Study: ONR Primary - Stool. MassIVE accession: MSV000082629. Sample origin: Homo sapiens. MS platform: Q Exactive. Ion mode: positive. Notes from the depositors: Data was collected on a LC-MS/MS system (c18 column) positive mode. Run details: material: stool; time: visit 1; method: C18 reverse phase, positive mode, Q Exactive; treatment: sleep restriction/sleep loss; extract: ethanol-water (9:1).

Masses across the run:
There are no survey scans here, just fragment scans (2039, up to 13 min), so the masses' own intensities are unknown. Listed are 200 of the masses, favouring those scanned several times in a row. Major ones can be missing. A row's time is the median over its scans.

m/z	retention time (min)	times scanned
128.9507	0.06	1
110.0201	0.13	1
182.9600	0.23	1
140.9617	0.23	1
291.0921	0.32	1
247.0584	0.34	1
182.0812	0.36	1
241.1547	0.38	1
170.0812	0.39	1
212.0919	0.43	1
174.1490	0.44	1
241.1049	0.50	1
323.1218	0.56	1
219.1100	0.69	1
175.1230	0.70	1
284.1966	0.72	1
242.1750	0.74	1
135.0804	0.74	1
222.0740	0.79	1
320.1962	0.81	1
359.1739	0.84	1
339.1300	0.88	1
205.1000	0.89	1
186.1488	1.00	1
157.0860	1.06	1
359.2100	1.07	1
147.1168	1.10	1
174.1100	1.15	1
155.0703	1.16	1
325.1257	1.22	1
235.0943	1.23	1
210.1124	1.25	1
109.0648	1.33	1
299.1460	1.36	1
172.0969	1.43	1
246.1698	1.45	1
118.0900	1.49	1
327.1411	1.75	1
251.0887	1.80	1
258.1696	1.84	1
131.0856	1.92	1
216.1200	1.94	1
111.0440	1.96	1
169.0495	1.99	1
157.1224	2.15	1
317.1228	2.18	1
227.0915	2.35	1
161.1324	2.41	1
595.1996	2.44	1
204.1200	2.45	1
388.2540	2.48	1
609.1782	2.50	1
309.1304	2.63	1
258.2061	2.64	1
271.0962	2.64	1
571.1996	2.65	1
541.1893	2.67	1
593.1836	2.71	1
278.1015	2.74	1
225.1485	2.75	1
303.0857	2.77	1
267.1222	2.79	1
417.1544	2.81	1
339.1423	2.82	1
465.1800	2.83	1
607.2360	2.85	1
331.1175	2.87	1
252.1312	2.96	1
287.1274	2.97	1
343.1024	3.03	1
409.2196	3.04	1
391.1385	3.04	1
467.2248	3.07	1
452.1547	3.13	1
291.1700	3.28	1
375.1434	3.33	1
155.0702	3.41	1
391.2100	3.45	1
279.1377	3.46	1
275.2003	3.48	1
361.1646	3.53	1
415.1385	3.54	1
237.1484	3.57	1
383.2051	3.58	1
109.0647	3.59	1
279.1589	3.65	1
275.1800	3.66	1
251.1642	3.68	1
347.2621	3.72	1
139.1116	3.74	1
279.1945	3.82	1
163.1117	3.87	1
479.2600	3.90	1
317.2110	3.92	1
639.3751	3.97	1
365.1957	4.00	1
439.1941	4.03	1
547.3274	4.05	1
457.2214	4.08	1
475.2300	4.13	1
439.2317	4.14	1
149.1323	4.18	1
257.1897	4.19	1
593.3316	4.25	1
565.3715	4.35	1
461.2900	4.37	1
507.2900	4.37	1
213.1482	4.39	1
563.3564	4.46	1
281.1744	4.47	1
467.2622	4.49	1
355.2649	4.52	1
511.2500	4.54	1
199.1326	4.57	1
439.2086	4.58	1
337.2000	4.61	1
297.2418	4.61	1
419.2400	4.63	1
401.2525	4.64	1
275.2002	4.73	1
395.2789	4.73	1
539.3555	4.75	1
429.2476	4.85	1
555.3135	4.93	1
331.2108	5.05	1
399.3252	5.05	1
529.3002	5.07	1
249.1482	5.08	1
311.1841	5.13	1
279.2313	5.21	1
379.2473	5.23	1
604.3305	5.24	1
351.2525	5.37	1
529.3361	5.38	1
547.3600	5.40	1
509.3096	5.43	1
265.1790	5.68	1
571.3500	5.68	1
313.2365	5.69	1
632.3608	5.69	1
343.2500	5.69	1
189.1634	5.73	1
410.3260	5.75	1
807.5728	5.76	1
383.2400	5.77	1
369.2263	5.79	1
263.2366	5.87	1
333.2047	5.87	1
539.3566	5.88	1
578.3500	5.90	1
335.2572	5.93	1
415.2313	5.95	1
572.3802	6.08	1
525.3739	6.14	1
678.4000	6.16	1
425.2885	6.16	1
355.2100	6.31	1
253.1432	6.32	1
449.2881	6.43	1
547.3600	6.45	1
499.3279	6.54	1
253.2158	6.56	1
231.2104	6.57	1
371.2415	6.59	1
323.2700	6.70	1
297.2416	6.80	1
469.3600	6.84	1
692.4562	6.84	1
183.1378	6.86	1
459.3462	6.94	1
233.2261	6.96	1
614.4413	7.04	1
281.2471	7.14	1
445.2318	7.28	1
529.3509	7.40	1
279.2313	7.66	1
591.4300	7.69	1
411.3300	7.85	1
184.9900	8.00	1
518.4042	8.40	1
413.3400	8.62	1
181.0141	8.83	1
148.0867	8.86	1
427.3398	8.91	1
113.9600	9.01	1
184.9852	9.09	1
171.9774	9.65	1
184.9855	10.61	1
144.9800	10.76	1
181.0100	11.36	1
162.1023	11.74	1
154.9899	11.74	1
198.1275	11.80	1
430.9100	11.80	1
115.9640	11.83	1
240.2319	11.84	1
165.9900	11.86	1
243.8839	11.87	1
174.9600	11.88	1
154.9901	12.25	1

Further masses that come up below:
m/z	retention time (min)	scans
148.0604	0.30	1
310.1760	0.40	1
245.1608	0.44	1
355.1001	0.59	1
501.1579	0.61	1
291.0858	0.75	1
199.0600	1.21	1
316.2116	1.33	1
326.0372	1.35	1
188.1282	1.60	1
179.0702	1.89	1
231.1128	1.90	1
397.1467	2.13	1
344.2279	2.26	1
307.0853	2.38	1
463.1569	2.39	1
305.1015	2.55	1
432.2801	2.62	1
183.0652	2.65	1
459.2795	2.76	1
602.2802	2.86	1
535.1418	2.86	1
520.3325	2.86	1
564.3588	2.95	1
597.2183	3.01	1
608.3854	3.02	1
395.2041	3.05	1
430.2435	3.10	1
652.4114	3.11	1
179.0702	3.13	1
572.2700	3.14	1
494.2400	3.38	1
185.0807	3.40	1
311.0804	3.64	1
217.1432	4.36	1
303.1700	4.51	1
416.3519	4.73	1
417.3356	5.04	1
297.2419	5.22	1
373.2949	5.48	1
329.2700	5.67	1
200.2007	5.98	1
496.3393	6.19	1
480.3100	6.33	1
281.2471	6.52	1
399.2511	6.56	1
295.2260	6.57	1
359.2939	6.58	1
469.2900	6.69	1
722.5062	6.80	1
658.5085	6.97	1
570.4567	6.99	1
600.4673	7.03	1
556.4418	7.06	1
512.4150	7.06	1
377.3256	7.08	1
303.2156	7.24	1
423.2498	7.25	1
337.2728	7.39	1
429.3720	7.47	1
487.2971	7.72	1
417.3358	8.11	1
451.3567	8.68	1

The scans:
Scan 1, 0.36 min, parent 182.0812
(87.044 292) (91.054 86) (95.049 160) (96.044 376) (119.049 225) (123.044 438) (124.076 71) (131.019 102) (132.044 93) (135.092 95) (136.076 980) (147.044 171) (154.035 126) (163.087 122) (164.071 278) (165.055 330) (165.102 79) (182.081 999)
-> [M+H]+ of C9H11NO3, probably Tyrosine, NC(Cc1ccc(O)cc1)C(=O)O. Likely class: Carboxylic acids and derivatives.
Peaks:
  87.044: C4H7O2+ (C5H5NO lost)
  91.054: C7H7+ benzyl/tropylium
  95.049: C6H7O+ (*c1ccc(O)cc1)
  96.044: C5H6NO+ (C4H6O2 lost)
  119.049: C8H7O+ (CH5NO2 lost)
  123.044: C7H7O2+ (C2H5NO lost)
  124.076: C7H10NO+ (C2H2O2 lost)
  132.044: C8H6NO+
  136.076: C8H10NO+ tyrosine immonium
  147.044: C9H7O2+ (H2O + NH3 lost)
  164.071: C9H10NO2+ (H2O lost)
  165.055: C9H9O3+ (NH3 lost)
  182.081: C9H12NO3+ precursor
Chance of each structure for C9H11NO3 [M+H]+:
  Tyrosine, NC(Cc1ccc(O)cc1)C(=O)O (87%)
  other (13%)

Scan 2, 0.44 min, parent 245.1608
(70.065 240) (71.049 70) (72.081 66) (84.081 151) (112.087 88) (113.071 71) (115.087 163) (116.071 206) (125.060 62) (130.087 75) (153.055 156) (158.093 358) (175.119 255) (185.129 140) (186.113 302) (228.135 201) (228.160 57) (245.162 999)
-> C10H20N4O3, [M+H]+: C4:0 N-Acyl Arginine or an isomer (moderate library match). CCCC(=O)NC(CCCN=C(N)N)C(=O)O.
Peaks:
  70.065: C4H8N+
  71.049: C4H7O+
  72.081: C4H10N+
  112.087: C5H10N3+
  113.071: C5H9N2O+
  115.087: C5H11N2O+
  116.071: C5H10NO2+
  158.093: C6H12N3O2+ (C4H9NO lost)
  175.119: C6H15N4O2+ (C4H6O lost)
  185.129: C9H17N2O2+ (CH4N2O lost)
  186.113: C9H16NO3+ (CH5N3 lost)
  228.135: C10H18N3O3+ (NH3 lost)
  245.162: C10H21N4O3+ precursor

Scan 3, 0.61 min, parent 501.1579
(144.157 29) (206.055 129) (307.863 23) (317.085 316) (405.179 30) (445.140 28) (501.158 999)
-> Tentatively COc1cc(OC2OC(COC3OCC(O)C(O)C3O)C(O)C(O)C2O)cc(OC)c1OC or a related isomer (C20H30O13, [M+Na]+).
Peaks:
  206.055: C9H11NaO4+•
  317.085: C11H18NaO9+
  501.158: C20H30NaO13+ precursor

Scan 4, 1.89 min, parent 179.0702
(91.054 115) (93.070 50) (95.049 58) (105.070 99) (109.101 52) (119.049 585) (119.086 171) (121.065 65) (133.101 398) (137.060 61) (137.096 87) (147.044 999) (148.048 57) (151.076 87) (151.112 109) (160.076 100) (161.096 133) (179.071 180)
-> Tentatively Methyl 4-hydroxycinnamate, COC(=O)C=Cc1ccc(O)cc1 or a related isomer (C10H10O3, [M+H]+).
Peaks:
  91.054: C7H7+ (C3H4O3 lost)
  93.070: C7H9+ (C3H2O3 lost)
  95.049: C6H7O+ (C4H4O2 lost)
  105.070: C8H9+ (C2H2O3 lost)
  119.049: C8H7O+ (C2H4O2 lost)
  121.065: C8H9O+ (C2H2O2 lost)
  137.060: C8H9O2+ (C2H2O lost)
  147.044: C9H7O2+ (CH4O lost)
  151.076: C9H11O2+ (CO lost)
  179.071: C10H11O3+ precursor
Chance of each structure for C10H10O3 [M+H]+:
  Methyl 4-hydroxycinnamate, COC(=O)C=Cc1ccc(O)cc1 (39%)
  Coniferyl aldehyde, COc1cc(C=CC=O)ccc1O (7%)
  other (54%)

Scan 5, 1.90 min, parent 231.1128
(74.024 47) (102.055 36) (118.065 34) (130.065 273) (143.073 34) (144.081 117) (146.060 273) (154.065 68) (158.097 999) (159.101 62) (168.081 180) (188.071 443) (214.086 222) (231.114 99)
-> Neutral formula C13H14N2O2 ([M+H]+); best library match Tetrahydroharman-3-carboxylic acid, SMILES CC1NC(C(=O)O)Cc2c1[nH]c1ccccc21.
Peaks:
  74.024: C2H4NO2+
  102.055: C4H8NO2+
  118.065: C8H8N+
  130.065: C9H8N+ indolylmethyl (quinolinium)
  144.081: C10H10N+ (C3H5NO2 lost)
  146.060: C9H8NO+ (C4H7NO lost)
  154.065: C11H8N+ (C2H7NO2 lost)
  158.097: C11H12N+ (C2H3NO2 lost)
  168.081: C12H10N+ (CH5NO2 lost)
  188.071: C11H10NO2+ (C2H5N lost)
  214.086: C13H12NO2+ (NH3 lost)
  231.114: C13H15N2O2+ precursor

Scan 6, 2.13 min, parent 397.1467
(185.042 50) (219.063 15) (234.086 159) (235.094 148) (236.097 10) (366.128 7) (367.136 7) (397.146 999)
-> Tentatively Dihydrosyringin, COc1cc(CCCO)cc(OC)c1OC1OC(CO)C(O)C(O)C1O or a related isomer (C17H26O9, [M+Na]+).
Peaks:
  185.042: C6H10NaO5+
  219.063: C10H12NaO4+
  234.086: C11H15NaO4+•
  235.094: C11H16NaO4+
  367.136: C16H24NaO8+ (CH2O lost)
  397.146: C17H26NaO9+ precursor

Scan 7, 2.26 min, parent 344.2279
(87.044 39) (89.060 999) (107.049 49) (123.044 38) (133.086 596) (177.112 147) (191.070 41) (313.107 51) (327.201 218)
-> C14H30O8, seen as [M+NH4]+; assigned to heptaethylene glycol, OCCOCCOCCOCCOCCOCCOCCO.
Peaks:
  89.060: C4H9O2+ (*CCOCCO)
  107.049: C7H7O+
  177.112: C8H17O4+ (*CCOCCOCCOCCO)
  327.201: C14H31O8+ (NH3 lost)
Chance of each structure for C14H30O8 [M+NH4]+:
  heptaethylene glycol, OCCOCCOCCOCCOCCOCCOCCO (96%)
  other (4%)

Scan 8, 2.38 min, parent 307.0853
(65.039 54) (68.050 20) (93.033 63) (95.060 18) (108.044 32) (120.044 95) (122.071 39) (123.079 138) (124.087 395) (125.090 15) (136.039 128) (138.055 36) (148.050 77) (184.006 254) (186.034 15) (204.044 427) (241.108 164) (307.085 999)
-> [M+H]+ of C13H14N4O3S, probably Cc1cc(C)nc(NS(=O)(=O)c2ccc(NC=O)cc2)n1.
Peaks:
  65.039: C5H5+
  68.050: C4H6N+
  93.033: C6H5O+
  95.060: C5H7N2+
  108.044: C6H6NO+
  120.044: C7H6NO+ (*c1ccc(NC=O)cc1)
  122.071: C6H8N3+ (*Nc1nc(C)cc(C)n1)
  124.087: C6H10N3+ (*Nc1nc(C)cc(C)n1)
  136.039: C7H6NO2+
  138.055: C7H8NO2+
  148.050: C7H6N3O+
  184.006: C7H6NO3S+ (*S(=O)(=O)c1ccc(NC=O)cc1)
  204.044: C6H10N3O3S+
  241.108: C13H13N4O+ (H2O2S lost)
  307.085: C13H15N4O3S+ precursor
Chance of each structure for C13H14N4O3S [M+H]+:
  Cc1cc(C)nc(NS(=O)(=O)c2ccc(NC=O)cc2)n1 (73%)
  other (27%)

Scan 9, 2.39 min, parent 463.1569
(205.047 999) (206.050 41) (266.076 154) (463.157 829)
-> Tentatively COc1cc(C(O)C(CO)Oc2c(OC)cc(C(O)C(O)CO)cc2OC)ccc1O or a related isomer (C21H28O10, [M+Na]+).
Peaks:
  205.047: C9H10NaO4+
  266.076: C11H15NaO6+•
  463.157: C21H28NaO10+ precursor
Chance of each structure for C21H28O10 [M+Na]+:
  COc1cc(C(O)C(CO)Oc2c(OC)cc(C(O)C(O)CO)cc2OC)ccc1O (47%)
  other (53%)

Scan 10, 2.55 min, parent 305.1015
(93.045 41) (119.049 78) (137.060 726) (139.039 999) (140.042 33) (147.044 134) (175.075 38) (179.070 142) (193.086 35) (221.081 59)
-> [M+H]+ of C16H16O6; best candidate, uncertain: Symplocosidin, COc1cc(C2Oc3cc(O)cc(O)c3CC2O)ccc1O.
Peaks:
  119.049: C8H7O+
  137.060: C8H9O2+
  139.039: C7H7O3+
  147.044: C9H7O2+
  179.070: C10H11O3+
  221.081: C12H13O4+ (C4H4O2 lost)
Chance of each structure for C16H16O6 [M+H]+:
  Symplocosidin, COc1cc(C2Oc3cc(O)cc(O)c3CC2O)ccc1O (58%)
  4'-O-Methylcatechin, COc1ccc(C2Oc3cc(O)cc(O)c3CC2O)cc1O (10%)
  other (32%)

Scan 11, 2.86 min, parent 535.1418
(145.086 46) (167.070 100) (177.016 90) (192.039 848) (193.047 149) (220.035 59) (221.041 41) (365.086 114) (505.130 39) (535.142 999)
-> Tentatively COc1cc(C(=O)OCC2OC(Oc3c(OC)cc(O)cc3OC)C(O)C(O)C2O)cc(OC)c1O or a related isomer (C23H28O13, [M+Na]+).
Peaks:
  145.086: C7H13O3+
  167.070: C9H11O3+
  177.016: C7H6NaO4+
  192.039: C8H9NaO4+•
  193.047: C8H10NaO4+
  505.130: C22H26NaO12+ (CH2O lost)
  535.142: C23H28NaO13+ precursor
Chance of each structure for C23H28O13 [M+Na]+:
  COc1cc(C(=O)OCC2OC(Oc3c(OC)cc(O)cc3OC)C(O)C(O)C2O)cc(OC)c1O (19%)
  COc1cc(C(=O)OCC2OC(Oc3cc(O)c(OC)c(OC)c3)C(O)C(O)C2O)cc(OC)c1O (9%)
  COc1cc(OC2OC(COC(=O)c3cc(OC)c(O)c(OC)c3)C(O)C(O)C2O)cc(OC)c1O (in silico) (6%)
  other (66%)

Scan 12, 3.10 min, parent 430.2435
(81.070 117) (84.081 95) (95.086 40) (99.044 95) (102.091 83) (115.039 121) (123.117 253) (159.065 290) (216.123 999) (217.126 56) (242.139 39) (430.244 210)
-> [M+H]+ of C21H35NO8, probably COC(=O)CCC(=O)OCCN1C(C)(C)CC(OC(=O)CCC(=O)OC)CC1(C)C.
Peaks:
  81.070: C6H9+
  84.081: C5H10N+ tetrahydropyridinium (piperidine type)
  99.044: C5H7O2+
  102.091: C5H12NO+
  115.039: C5H7O3+ (*C(=O)CCC(=O)OC)
  123.117: C9H15+
  159.065: C7H11O4+ (*CCOC(=O)CCC(=O)OC)
  216.123: C10H18NO4+
  430.244: C21H36NO8+ precursor
Chance of each structure for C21H35NO8 [M+H]+:
  COC(=O)CCC(=O)OCCN1C(C)(C)CC(OC(=O)CCC(=O)OC)CC1(C)C (78%)
  other (22%)

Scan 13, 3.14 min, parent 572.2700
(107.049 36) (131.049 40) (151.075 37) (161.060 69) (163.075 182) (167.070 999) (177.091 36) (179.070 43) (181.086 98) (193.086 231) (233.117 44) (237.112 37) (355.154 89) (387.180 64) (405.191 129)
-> Tentatively Ssioriside, COc1cc(CC(CO)C(COC2OCC(O)C(O)C2O)Cc2cc(OC)c(O)c(OC)c2)cc(OC)c1O or a related isomer (C27H38O12, [M+NH4]+). Likely class: Lignan glycosides.
Peaks:
  161.060: C10H9O2+
  163.075: C10H11O2+
  167.070: C9H11O3+
  179.070: C10H11O3+
  181.086: C10H13O3+
  193.086: C11H13O3+
  233.117: C14H17O3+
  405.191: C22H29O7+

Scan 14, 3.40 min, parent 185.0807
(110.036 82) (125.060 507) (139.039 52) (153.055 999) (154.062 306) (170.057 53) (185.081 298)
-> [M+H]+, C9H12O4, c1c(O)cc(OC)c(OC)c1OC, 3,4,5-Trimethoxyphenol [level 2].
Peaks:
  125.060: C7H9O2+ (C2H4O2 lost)
  139.039: C7H7O3+ (C2H6O lost)
  153.055: C8H9O3+ (CH4O lost)
  154.062: C8H10O3+•
  185.081: C9H13O4+ precursor

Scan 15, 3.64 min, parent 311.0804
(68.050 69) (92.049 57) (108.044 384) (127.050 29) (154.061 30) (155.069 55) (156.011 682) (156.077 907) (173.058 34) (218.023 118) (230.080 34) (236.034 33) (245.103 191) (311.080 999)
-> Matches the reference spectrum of Sulfadimethoxine. Formula C12H14N4O4S, ion [M+H]+, structure COc1cc(NS(=O)(=O)c2ccc(N)cc2)nc(OC)n1. Alternative with the same formula: Sulfadoxine (COc1ncnc(NS(=O)(=O)c2ccc(N)cc2)c1OC).
Peaks:
  92.049: C6H6N+
  108.044: C6H6NO+
  127.050: C5H7N2O2+
  154.061: C6H8N3O2+
  156.011: C6H6NO2S+
  156.077: C6H10N3O2+
  218.023: C6H8N3O4S+ (C6H7N lost)
  245.103: C12H13N4O2+ (H2O2S lost)
  311.080: C12H15N4O4S+ precursor

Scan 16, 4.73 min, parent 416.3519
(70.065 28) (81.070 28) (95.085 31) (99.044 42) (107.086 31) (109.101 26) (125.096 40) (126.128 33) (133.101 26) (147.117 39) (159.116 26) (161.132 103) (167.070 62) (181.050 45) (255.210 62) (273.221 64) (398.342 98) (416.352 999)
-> Formula C27H45NO2, ion [M+H]+. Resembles Tomatidine (CC1CCC2(NC1)OC1CC3C4CCC5CC(O)CCC5(C)C4CCC3(C)C1C2C) but not peak for peak; possibly an isomer.
Peaks:
  70.065: C4H8N+
  81.070: C6H9+
  95.085: C7H11+
  107.086: C8H11+
  109.101: C8H13+
  126.128: C8H16N+
  147.117: C11H15+
  159.116: C12H15+
  161.132: C12H17+
  255.210: C19H27+
  273.221: C19H29O+
  398.342: C27H44NO+ (H2O lost)
  416.352: C27H46NO2+ precursor

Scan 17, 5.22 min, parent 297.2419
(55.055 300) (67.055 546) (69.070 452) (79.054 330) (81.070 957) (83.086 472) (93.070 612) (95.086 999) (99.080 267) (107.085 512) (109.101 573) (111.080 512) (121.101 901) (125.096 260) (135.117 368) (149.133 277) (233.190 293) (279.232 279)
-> A weak lead: FA 18:1;O2, C18H34O4, [M+H-H2O]+.
Peaks:
  55.055: C4H7+
  67.055: C5H7+
  69.070: C5H9+
  79.054: C6H7+
  81.070: C6H9+
  83.086: C6H11+
  93.070: C7H9+
  95.086: C7H11+
  99.080: C6H11O+
  107.085: C8H11+
  109.101: C8H13+
  111.080: C7H11O+
  135.117: C10H15+
  149.133: C11H17+
  233.190: C16H25O+
  279.232: C18H31O2+ (H2O lost)

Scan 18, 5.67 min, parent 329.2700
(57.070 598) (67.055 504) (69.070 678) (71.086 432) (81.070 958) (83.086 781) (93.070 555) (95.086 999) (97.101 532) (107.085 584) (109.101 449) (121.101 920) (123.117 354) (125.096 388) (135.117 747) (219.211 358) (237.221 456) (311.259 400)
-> [M+H]+ of MG 16:1, C19H36O4.
Peaks:
  57.070: C4H9+
  67.055: C5H7+
  69.070: C5H9+
  71.086: C5H11+
  81.070: C6H9+
  83.086: C6H11+
  93.070: C7H9+
  95.086: C7H11+
  97.101: C7H13+
  107.085: C8H11+
  109.101: C8H13+
  123.117: C9H15+
  135.117: C10H15+
  219.211: C16H27+
  237.221: C16H29O+ (C3H8O3 lost)
  311.259: C19H35O3+ (H2O lost)

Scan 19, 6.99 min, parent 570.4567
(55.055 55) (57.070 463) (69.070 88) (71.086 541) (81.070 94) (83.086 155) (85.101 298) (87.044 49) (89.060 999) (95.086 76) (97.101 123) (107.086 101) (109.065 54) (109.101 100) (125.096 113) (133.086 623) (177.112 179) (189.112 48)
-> Tentatively CCCCCCCCCCCCCOCCOCCOCCOCCOCCOCCOCCOCCO or a related isomer (C29H60O9, [M+NH4]+).
Peaks:
  55.055: C4H7+
  57.070: C4H9+
  69.070: C5H9+
  71.086: C5H11+
  81.070: C6H9+
  83.086: C6H11+
  85.101: C6H13+
  87.044: C4H7O2+
  89.060: C4H9O2+
  95.086: C7H11+
  97.101: C7H13+
  107.086: C8H11+
  109.065: C7H9O+
  109.101: C8H13+
  177.112: C8H17O4+
  189.112: C9H17O4+
Chance of each structure for C29H60O9 [M+NH4]+:
  CCCCCCCCCCCCCOCCOCCOCCOCCOCCOCCOCCOCCO (41%)
  CC(C)CCCCCCCCCCOCCOCCOCCOCCOCCOCCOCCOCCO (10%)
  other (49%)

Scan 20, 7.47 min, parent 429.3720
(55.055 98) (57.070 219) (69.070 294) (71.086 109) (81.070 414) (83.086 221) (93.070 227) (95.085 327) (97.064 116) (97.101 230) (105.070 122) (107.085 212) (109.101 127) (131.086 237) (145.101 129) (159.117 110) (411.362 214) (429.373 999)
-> Tentatively CCC(CCC(C)C1CCC2C3C(=O)C=C4CC(O)CCC4(C)C3CCC12C)C(C)C or a related isomer (C29H48O2, [M+H]+).
Peaks:
  55.055: C4H7+
  57.070: C4H9+
  69.070: C5H9+
  71.086: C5H11+
  81.070: C6H9+
  83.086: C6H11+
  93.070: C7H9+
  95.085: C7H11+
  97.064: C6H9O+
  97.101: C7H13+
  105.070: C8H9+
  107.085: C8H11+
  109.101: C8H13+
  131.086: C10H11+
  145.101: C11H13+
  159.117: C12H15+
  411.362: C29H47O+ (H2O lost)
  429.373: C29H49O2+ precursor
Chance of each structure for C29H48O2 [M+H]+:
  CCC(CCC(C)C1CCC2C3C(=O)C=C4CC(O)CCC4(C)C3CCC12C)C(C)C (27%)
  Stigmastane-3,6-dione, CCC(CCC(C)C1CCC2C3CC(=O)C4CC(=O)CCC4(C)C3CCC12C)C(C)C (8%)
  CCC(CCC(C)C1CCC2C3C(C=O)=C4CC(O)CCC4(C)C3CCC12C)C(C)C (4%)
  CCC(CCC(C)C1CCC2C3C(=O)C(=O)C4CCCCC4(C)C3CCC12C)C(C)C (3%)
  other (58%)

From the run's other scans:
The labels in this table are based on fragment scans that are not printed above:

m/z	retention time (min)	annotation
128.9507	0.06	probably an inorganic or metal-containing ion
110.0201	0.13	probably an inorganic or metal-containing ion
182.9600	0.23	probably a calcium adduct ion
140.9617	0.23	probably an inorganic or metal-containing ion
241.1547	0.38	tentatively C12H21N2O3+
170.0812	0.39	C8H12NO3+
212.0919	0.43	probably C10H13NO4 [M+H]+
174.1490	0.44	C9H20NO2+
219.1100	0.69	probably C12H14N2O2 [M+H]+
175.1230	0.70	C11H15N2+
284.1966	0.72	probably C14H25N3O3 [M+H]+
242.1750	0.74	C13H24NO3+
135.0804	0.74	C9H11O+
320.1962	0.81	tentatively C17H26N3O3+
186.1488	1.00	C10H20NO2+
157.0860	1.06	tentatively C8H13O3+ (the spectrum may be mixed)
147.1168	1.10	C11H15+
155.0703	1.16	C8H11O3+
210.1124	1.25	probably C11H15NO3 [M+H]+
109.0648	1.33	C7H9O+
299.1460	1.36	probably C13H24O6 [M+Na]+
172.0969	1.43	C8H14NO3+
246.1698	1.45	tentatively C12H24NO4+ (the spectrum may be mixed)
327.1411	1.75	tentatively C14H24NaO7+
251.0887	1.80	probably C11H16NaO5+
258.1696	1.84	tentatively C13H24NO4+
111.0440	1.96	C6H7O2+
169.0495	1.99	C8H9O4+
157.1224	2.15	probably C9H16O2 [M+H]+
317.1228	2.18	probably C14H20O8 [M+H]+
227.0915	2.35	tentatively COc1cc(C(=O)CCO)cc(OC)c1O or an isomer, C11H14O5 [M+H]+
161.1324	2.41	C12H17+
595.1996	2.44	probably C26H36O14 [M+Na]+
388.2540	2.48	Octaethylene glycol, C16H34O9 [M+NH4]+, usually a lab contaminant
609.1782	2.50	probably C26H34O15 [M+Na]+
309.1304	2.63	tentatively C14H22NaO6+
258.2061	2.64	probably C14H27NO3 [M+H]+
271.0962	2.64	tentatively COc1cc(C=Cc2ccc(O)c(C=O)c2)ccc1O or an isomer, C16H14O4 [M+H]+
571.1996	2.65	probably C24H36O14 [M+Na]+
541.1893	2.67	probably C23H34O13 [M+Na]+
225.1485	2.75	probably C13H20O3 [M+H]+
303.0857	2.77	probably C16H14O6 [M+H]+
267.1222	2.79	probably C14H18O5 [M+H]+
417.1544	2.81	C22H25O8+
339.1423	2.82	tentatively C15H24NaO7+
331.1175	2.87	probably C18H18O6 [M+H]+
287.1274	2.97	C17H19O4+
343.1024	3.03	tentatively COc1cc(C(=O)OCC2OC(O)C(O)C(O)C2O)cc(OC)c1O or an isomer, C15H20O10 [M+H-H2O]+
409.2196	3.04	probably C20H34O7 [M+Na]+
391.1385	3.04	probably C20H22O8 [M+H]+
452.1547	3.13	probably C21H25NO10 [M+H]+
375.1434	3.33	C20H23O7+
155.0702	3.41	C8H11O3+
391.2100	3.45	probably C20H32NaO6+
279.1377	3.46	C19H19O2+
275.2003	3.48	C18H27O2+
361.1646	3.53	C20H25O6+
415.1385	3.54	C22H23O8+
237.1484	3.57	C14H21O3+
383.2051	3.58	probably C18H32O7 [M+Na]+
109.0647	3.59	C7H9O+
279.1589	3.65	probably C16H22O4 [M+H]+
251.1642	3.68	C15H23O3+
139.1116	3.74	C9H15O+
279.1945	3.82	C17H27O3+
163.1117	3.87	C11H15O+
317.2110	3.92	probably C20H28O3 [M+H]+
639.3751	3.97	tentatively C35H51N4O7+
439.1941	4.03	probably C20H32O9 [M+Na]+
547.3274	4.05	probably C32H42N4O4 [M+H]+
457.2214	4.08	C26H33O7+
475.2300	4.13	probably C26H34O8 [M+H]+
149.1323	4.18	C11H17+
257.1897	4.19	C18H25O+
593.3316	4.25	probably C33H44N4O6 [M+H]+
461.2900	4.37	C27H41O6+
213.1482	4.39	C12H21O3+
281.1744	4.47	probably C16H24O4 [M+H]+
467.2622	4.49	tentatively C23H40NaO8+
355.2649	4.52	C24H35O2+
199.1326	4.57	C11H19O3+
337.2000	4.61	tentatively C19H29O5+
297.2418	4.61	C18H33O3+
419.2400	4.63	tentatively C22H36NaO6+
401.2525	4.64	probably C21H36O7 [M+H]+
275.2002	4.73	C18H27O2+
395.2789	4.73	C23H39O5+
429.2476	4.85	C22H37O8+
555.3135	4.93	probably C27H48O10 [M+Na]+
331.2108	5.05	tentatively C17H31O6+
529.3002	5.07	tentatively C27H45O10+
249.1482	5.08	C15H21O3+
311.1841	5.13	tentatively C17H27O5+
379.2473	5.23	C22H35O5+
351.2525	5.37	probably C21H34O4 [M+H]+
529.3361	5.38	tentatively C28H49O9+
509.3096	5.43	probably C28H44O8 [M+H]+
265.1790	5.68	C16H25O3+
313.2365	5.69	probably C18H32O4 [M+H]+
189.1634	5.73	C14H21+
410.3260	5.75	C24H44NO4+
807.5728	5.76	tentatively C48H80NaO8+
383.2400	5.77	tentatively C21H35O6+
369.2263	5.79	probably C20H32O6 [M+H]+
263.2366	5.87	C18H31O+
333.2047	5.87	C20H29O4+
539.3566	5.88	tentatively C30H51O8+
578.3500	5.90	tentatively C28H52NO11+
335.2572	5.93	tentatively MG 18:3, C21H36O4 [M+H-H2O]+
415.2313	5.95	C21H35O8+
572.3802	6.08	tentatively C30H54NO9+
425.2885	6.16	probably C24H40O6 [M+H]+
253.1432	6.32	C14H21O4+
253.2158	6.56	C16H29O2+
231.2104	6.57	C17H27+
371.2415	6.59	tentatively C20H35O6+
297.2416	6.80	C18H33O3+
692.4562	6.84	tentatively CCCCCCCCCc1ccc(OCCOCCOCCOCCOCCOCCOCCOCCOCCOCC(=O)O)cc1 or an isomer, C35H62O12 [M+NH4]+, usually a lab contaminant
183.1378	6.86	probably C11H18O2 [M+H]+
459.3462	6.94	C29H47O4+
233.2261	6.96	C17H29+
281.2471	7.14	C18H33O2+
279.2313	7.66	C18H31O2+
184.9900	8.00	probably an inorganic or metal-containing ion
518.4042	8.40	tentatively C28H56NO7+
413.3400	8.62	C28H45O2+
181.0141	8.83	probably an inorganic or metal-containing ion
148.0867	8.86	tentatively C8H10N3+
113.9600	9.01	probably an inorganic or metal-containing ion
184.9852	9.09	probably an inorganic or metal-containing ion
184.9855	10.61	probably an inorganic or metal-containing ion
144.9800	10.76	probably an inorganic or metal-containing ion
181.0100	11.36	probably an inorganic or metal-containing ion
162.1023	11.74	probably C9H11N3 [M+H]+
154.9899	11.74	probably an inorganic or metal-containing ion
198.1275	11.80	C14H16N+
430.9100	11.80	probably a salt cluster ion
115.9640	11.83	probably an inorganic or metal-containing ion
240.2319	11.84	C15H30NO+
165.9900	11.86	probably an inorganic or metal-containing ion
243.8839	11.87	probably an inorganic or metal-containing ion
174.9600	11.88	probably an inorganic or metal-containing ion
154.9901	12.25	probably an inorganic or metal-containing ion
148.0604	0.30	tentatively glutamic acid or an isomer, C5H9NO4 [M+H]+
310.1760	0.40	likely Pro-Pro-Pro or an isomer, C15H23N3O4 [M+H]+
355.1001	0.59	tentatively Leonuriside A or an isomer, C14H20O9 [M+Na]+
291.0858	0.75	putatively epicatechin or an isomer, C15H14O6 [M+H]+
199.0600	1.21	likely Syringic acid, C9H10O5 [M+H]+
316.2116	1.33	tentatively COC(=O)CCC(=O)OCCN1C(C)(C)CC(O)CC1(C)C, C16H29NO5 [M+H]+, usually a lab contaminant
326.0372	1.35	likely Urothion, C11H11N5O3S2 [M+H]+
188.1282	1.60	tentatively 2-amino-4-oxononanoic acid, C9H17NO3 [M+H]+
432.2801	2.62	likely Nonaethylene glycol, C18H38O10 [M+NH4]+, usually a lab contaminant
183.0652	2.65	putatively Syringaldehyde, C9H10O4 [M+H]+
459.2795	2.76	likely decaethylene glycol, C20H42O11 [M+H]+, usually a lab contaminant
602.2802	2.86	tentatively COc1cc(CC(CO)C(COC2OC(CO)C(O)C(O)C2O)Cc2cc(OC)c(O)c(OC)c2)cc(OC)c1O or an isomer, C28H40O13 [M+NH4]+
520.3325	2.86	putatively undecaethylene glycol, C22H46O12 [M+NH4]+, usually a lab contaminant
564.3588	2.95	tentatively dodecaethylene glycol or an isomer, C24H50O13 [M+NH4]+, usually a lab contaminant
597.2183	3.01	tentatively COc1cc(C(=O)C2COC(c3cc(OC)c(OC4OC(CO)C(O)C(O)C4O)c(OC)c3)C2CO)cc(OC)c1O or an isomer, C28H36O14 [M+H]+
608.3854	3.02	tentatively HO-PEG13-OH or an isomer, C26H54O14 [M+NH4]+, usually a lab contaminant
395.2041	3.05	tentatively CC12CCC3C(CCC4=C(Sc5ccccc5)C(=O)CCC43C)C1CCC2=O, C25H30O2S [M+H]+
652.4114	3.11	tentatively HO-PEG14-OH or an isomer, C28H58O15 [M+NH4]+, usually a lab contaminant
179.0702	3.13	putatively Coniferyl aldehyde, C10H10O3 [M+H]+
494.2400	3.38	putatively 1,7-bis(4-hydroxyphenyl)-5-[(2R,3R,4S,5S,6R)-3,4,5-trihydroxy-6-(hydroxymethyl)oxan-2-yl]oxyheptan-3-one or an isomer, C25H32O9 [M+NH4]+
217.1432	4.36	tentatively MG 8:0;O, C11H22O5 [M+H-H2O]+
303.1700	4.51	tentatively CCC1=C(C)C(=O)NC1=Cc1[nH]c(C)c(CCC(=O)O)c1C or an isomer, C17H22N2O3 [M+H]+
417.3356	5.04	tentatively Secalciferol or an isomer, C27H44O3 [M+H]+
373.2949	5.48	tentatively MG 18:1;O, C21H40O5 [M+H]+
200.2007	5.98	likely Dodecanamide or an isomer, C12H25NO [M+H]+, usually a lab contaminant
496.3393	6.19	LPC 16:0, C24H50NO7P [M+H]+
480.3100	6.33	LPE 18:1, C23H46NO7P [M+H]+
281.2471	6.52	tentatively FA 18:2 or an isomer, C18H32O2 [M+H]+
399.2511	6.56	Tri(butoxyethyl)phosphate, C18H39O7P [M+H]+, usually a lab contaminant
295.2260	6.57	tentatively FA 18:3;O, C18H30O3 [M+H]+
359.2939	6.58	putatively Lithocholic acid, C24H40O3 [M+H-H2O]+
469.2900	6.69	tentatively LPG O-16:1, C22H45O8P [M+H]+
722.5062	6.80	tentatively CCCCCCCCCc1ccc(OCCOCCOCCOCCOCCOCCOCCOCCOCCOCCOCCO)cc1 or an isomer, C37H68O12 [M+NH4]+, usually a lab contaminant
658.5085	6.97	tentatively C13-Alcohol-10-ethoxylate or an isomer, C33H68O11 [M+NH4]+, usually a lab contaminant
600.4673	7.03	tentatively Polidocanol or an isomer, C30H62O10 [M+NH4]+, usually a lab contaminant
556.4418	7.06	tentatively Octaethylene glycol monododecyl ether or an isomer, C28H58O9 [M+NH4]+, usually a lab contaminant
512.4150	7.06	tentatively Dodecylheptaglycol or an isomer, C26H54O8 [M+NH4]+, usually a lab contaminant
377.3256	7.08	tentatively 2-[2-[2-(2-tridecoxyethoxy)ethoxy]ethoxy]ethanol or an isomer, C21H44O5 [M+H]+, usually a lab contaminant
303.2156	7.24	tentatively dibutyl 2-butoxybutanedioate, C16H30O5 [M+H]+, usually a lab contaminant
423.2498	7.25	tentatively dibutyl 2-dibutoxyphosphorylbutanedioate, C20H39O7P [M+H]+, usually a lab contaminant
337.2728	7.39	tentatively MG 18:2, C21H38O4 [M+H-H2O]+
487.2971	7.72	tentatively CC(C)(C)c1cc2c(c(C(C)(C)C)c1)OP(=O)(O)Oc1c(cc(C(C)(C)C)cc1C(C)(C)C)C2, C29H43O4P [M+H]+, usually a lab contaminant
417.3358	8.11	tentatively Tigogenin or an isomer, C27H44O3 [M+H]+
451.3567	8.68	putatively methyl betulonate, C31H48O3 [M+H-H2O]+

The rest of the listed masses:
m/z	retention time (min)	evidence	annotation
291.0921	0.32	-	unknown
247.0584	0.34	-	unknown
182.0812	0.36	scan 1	likely Tyrosine, C9H11NO3 [M+H]+
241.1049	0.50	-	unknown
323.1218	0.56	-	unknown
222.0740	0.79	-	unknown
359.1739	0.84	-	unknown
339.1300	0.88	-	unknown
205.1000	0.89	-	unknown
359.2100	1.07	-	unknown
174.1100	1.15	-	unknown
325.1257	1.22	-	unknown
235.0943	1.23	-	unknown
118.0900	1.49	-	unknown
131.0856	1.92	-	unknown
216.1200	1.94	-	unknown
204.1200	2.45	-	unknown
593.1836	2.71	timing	probably [M+2Na-H]+ of the molecule that gives 571.1996 (C24H36O14)
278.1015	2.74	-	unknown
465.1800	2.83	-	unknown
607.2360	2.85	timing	probably [M+Na]+ of the molecule that gives 602.2802 (C28H40O13)
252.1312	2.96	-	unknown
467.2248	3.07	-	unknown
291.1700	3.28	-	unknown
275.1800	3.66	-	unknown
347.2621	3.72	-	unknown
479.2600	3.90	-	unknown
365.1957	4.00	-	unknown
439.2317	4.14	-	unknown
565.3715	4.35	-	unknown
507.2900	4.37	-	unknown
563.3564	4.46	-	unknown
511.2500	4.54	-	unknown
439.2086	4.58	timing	probably [M+K]+ of the molecule that gives 401.2525 (C21H36O7)
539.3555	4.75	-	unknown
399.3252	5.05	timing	probably [M+H-H2O]+ of the molecule that gives 417.3356 (tentatively Secalciferol or an isomer)
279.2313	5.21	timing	probably [M+H-2H2O]+ of the molecule that gives 297.2419 (tentatively FA 18:1;O2)
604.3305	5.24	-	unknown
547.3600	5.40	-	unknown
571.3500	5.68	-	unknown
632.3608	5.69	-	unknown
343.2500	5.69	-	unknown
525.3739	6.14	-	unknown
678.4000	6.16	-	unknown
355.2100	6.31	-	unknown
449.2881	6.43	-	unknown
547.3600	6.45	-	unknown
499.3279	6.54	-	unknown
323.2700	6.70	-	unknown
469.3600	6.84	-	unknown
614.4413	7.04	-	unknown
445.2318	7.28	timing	probably [M+Na]+ of the molecule that gives 423.2498 (tentatively dibutyl 2-dibutoxyphosphorylbutanedioate), usually a lab contaminant
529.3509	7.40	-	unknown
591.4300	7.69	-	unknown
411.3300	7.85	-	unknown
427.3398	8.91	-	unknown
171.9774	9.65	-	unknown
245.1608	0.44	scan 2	tentatively C4:0 N-Acyl Arginine or an isomer, C10H20N4O3 [M+H]+
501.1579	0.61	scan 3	tentatively COc1cc(OC2OC(COC3OCC(O)C(O)C3O)C(O)C(O)C2O)cc(OC)c1OC or an isomer, C20H30O13 [M+Na]+
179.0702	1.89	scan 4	tentatively Methyl 4-hydroxycinnamate or an isomer, C10H10O3 [M+H]+
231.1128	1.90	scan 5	putatively Tetrahydroharman-3-carboxylic acid, C13H14N2O2 [M+H]+
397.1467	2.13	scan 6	tentatively Dihydrosyringin or an isomer, C17H26O9 [M+Na]+
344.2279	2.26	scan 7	heptaethylene glycol, C14H30O8 [M+NH4]+, usually a lab contaminant
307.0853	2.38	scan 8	likely Cc1cc(C)nc(NS(=O)(=O)c2ccc(NC=O)cc2)n1, C13H14N4O3S [M+H]+
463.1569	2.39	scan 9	tentatively COc1cc(C(O)C(CO)Oc2c(OC)cc(C(O)C(O)CO)cc2OC)ccc1O or an isomer, C21H28O10 [M+Na]+
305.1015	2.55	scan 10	tentatively Symplocosidin, C16H16O6 [M+H]+
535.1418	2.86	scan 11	tentatively COc1cc(C(=O)OCC2OC(Oc3c(OC)cc(O)cc3OC)C(O)C(O)C2O)cc(OC)c1O or an isomer, C23H28O13 [M+Na]+
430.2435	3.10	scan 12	likely COC(=O)CCC(=O)OCCN1C(C)(C)CC(OC(=O)CCC(=O)OC)CC1(C)C, C21H35NO8 [M+H]+, usually a lab contaminant
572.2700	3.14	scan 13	tentatively Ssioriside or an isomer, C27H38O12 [M+NH4]+
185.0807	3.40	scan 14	putatively 3,4,5-Trimethoxyphenol, C9H12O4 [M+H]+
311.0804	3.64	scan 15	putatively Sulfadimethoxine or an isomer, C12H14N4O4S [M+H]+, often an added standard
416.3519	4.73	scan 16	tentatively Tomatidine or an isomer, C27H45NO2 [M+H]+
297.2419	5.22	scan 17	tentatively FA 18:1;O2, C18H34O4 [M+H-H2O]+
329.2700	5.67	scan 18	MG 16:1, C19H36O4 [M+H]+
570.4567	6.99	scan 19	tentatively CCCCCCCCCCCCCOCCOCCOCCOCCOCCOCCOCCOCCO or an isomer, C29H60O9 [M+NH4]+, usually a lab contaminant
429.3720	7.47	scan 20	tentatively CCC(CCC(C)C1CCC2C3C(=O)C=C4CC(O)CCC4(C)C3CCC12C)C(C)C or an isomer, C29H48O2 [M+H]+

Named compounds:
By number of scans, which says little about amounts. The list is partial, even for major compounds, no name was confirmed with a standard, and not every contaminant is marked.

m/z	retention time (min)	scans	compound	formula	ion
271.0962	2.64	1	tentatively COc1cc(C=Cc2ccc(O)c(C=O)c2)ccc1O or an isomer	C16H14O4	[M+H]+
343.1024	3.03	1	tentatively COc1cc(C(=O)OCC2OC(O)C(O)C(O)C2O)cc(OC)c1O or an isomer	C15H20O10	[M+H-H2O]+
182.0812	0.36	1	likely Tyrosine	C9H11NO3	[M+H]+
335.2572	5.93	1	tentatively MG 18:3	C21H36O4	[M+H-H2O]+
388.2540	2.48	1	Octaethylene glycol, usually a lab contaminant	C16H34O9	[M+NH4]+
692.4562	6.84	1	tentatively CCCCCCCCCc1ccc(OCCOCCOCCOCCOCCOCCOCCOCCOCCOCC(=O)O)cc1 or an isomer, usually a lab contaminant	C35H62O12	[M+NH4]+
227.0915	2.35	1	tentatively COc1cc(C(=O)CCO)cc(OC)c1O or an isomer	C11H14O5	[M+H]+
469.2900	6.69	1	tentatively LPG O-16:1	C22H45O8P	[M+H]+
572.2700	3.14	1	tentatively Ssioriside or an isomer	C27H38O12	[M+NH4]+
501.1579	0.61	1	tentatively COc1cc(OC2OC(COC3OCC(O)C(O)C3O)C(O)C(O)C2O)cc(OC)c1OC or an isomer	C20H30O13	[M+Na]+
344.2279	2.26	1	heptaethylene glycol, usually a lab contaminant	C14H30O8	[M+NH4]+
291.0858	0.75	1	putatively epicatechin or an isomer	C15H14O6	[M+H]+
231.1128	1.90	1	putatively Tetrahydroharman-3-carboxylic acid	C13H14N2O2	[M+H]+
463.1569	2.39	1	tentatively COc1cc(C(O)C(CO)Oc2c(OC)cc(C(O)C(O)CO)cc2OC)ccc1O or an isomer	C21H28O10	[M+Na]+
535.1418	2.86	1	tentatively COc1cc(C(=O)OCC2OC(Oc3c(OC)cc(O)cc3OC)C(O)C(O)C2O)cc(OC)c1O or an isomer	C23H28O13	[M+Na]+
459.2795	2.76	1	likely decaethylene glycol, usually a lab contaminant	C20H42O11	[M+H]+
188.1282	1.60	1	tentatively 2-amino-4-oxononanoic acid	C9H17NO3	[M+H]+
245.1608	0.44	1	tentatively C4:0 N-Acyl Arginine or an isomer	C10H20N4O3	[M+H]+
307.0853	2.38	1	likely Cc1cc(C)nc(NS(=O)(=O)c2ccc(NC=O)cc2)n1	C13H14N4O3S	[M+H]+
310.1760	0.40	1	likely Pro-Pro-Pro or an isomer	C15H23N3O4	[M+H]+
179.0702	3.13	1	putatively Coniferyl aldehyde	C10H10O3	[M+H]+
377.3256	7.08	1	tentatively 2-[2-[2-(2-tridecoxyethoxy)ethoxy]ethoxy]ethanol or an isomer, usually a lab contaminant	C21H44O5	[M+H]+
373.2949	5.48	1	tentatively MG 18:1;O	C21H40O5	[M+H]+
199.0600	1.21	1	likely Syringic acid	C9H10O5	[M+H]+
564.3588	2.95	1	tentatively dodecaethylene glycol or an isomer, usually a lab contaminant	C24H50O13	[M+NH4]+
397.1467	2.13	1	tentatively Dihydrosyringin or an isomer	C17H26O9	[M+Na]+
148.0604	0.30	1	tentatively glutamic acid or an isomer	C5H9NO4	[M+H]+
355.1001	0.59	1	tentatively Leonuriside A or an isomer	C14H20O9	[M+Na]+
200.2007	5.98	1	likely Dodecanamide or an isomer, usually a lab contaminant	C12H25NO	[M+H]+
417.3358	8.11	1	tentatively Tigogenin or an isomer	C27H44O3	[M+H]+
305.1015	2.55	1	tentatively Symplocosidin	C16H16O6	[M+H]+
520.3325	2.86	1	putatively undecaethylene glycol, usually a lab contaminant	C22H46O12	[M+NH4]+
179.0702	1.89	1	tentatively Methyl 4-hydroxycinnamate or an isomer	C10H10O3	[M+H]+
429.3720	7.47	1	tentatively CCC(CCC(C)C1CCC2C3C(=O)C=C4CC(O)CCC4(C)C3CCC12C)C(C)C or an isomer	C29H48O2	[M+H]+
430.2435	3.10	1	likely COC(=O)CCC(=O)OCCN1C(C)(C)CC(OC(=O)CCC(=O)OC)CC1(C)C, usually a lab contaminant	C21H35NO8	[M+H]+
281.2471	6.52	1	tentatively FA 18:2 or an isomer	C18H32O2	[M+H]+
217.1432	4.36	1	tentatively MG 8:0;O	C11H22O5	[M+H-H2O]+
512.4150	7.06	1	tentatively Dodecylheptaglycol or an isomer, usually a lab contaminant	C26H54O8	[M+NH4]+
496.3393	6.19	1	LPC 16:0	C24H50NO7P	[M+H]+
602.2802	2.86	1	tentatively COc1cc(CC(CO)C(COC2OC(CO)C(O)C(O)C2O)Cc2cc(OC)c(O)c(OC)c2)cc(OC)c1O or an isomer	C28H40O13	[M+NH4]+
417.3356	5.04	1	tentatively Secalciferol or an isomer	C27H44O3	[M+H]+
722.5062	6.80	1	tentatively CCCCCCCCCc1ccc(OCCOCCOCCOCCOCCOCCOCCOCCOCCOCCOCCO)cc1 or an isomer, usually a lab contaminant	C37H68O12	[M+NH4]+
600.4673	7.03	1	tentatively Polidocanol or an isomer, usually a lab contaminant	C30H62O10	[M+NH4]+
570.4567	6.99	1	tentatively CCCCCCCCCCCCCOCCOCCOCCOCCOCCOCCOCCOCCO or an isomer, usually a lab contaminant	C29H60O9	[M+NH4]+
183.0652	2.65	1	putatively Syringaldehyde	C9H10O4	[M+H]+
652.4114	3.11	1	tentatively HO-PEG14-OH or an isomer, usually a lab contaminant	C28H58O15	[M+NH4]+
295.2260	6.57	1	tentatively FA 18:3;O	C18H30O3	[M+H]+
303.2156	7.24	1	tentatively dibutyl 2-butoxybutanedioate, usually a lab contaminant	C16H30O5	[M+H]+
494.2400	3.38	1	putatively 1,7-bis(4-hydroxyphenyl)-5-[(2R,3R,4S,5S,6R)-3,4,5-trihydroxy-6-(hydroxymethyl)oxan-2-yl]oxyheptan-3-one or an isomer	C25H32O9	[M+NH4]+
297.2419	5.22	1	tentatively FA 18:1;O2	C18H34O4	[M+H-H2O]+
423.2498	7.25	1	tentatively dibutyl 2-dibutoxyphosphorylbutanedioate, usually a lab contaminant	C20H39O7P	[M+H]+
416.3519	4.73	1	tentatively Tomatidine or an isomer	C27H45NO2	[M+H]+
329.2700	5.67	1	MG 16:1	C19H36O4	[M+H]+
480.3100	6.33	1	LPE 18:1	C23H46NO7P	[M+H]+
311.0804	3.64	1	putatively Sulfadimethoxine or an isomer, often an added standard	C12H14N4O4S	[M+H]+
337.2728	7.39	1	tentatively MG 18:2	C21H38O4	[M+H-H2O]+
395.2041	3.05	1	tentatively CC12CCC3C(CCC4=C(Sc5ccccc5)C(=O)CCC43C)C1CCC2=O	C25H30O2S	[M+H]+
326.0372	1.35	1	likely Urothion	C11H11N5O3S2	[M+H]+
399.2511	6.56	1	Tri(butoxyethyl)phosphate, usually a lab contaminant	C18H39O7P	[M+H]+
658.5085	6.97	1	tentatively C13-Alcohol-10-ethoxylate or an isomer, usually a lab contaminant	C33H68O11	[M+NH4]+
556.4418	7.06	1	tentatively Octaethylene glycol monododecyl ether or an isomer, usually a lab contaminant	C28H58O9	[M+NH4]+
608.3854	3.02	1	tentatively HO-PEG13-OH or an isomer, usually a lab contaminant	C26H54O14	[M+NH4]+
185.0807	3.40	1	putatively 3,4,5-Trimethoxyphenol	C9H12O4	[M+H]+
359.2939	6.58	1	putatively Lithocholic acid	C24H40O3	[M+H-H2O]+
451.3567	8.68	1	putatively methyl betulonate	C31H48O3	[M+H-H2O]+
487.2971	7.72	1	tentatively CC(C)(C)c1cc2c(c(C(C)(C)C)c1)OP(=O)(O)Oc1c(cc(C(C)(C)C)cc1C(C)(C)C)C2, usually a lab contaminant	C29H43O4P	[M+H]+
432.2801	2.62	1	likely Nonaethylene glycol, usually a lab contaminant	C18H38O10	[M+NH4]+
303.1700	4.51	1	tentatively CCC1=C(C)C(=O)NC1=Cc1[nH]c(C)c(CCC(=O)O)c1C or an isomer	C17H22N2O3	[M+H]+
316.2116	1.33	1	tentatively COC(=O)CCC(=O)OCCN1C(C)(C)CC(O)CC1(C)C, usually a lab contaminant	C16H29NO5	[M+H]+
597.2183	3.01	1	tentatively COc1cc(C(=O)C2COC(c3cc(OC)c(OC4OC(CO)C(O)C(O)C4O)c(OC)c3)C2CO)cc(OC)c1O or an isomer	C28H36O14	[M+H]+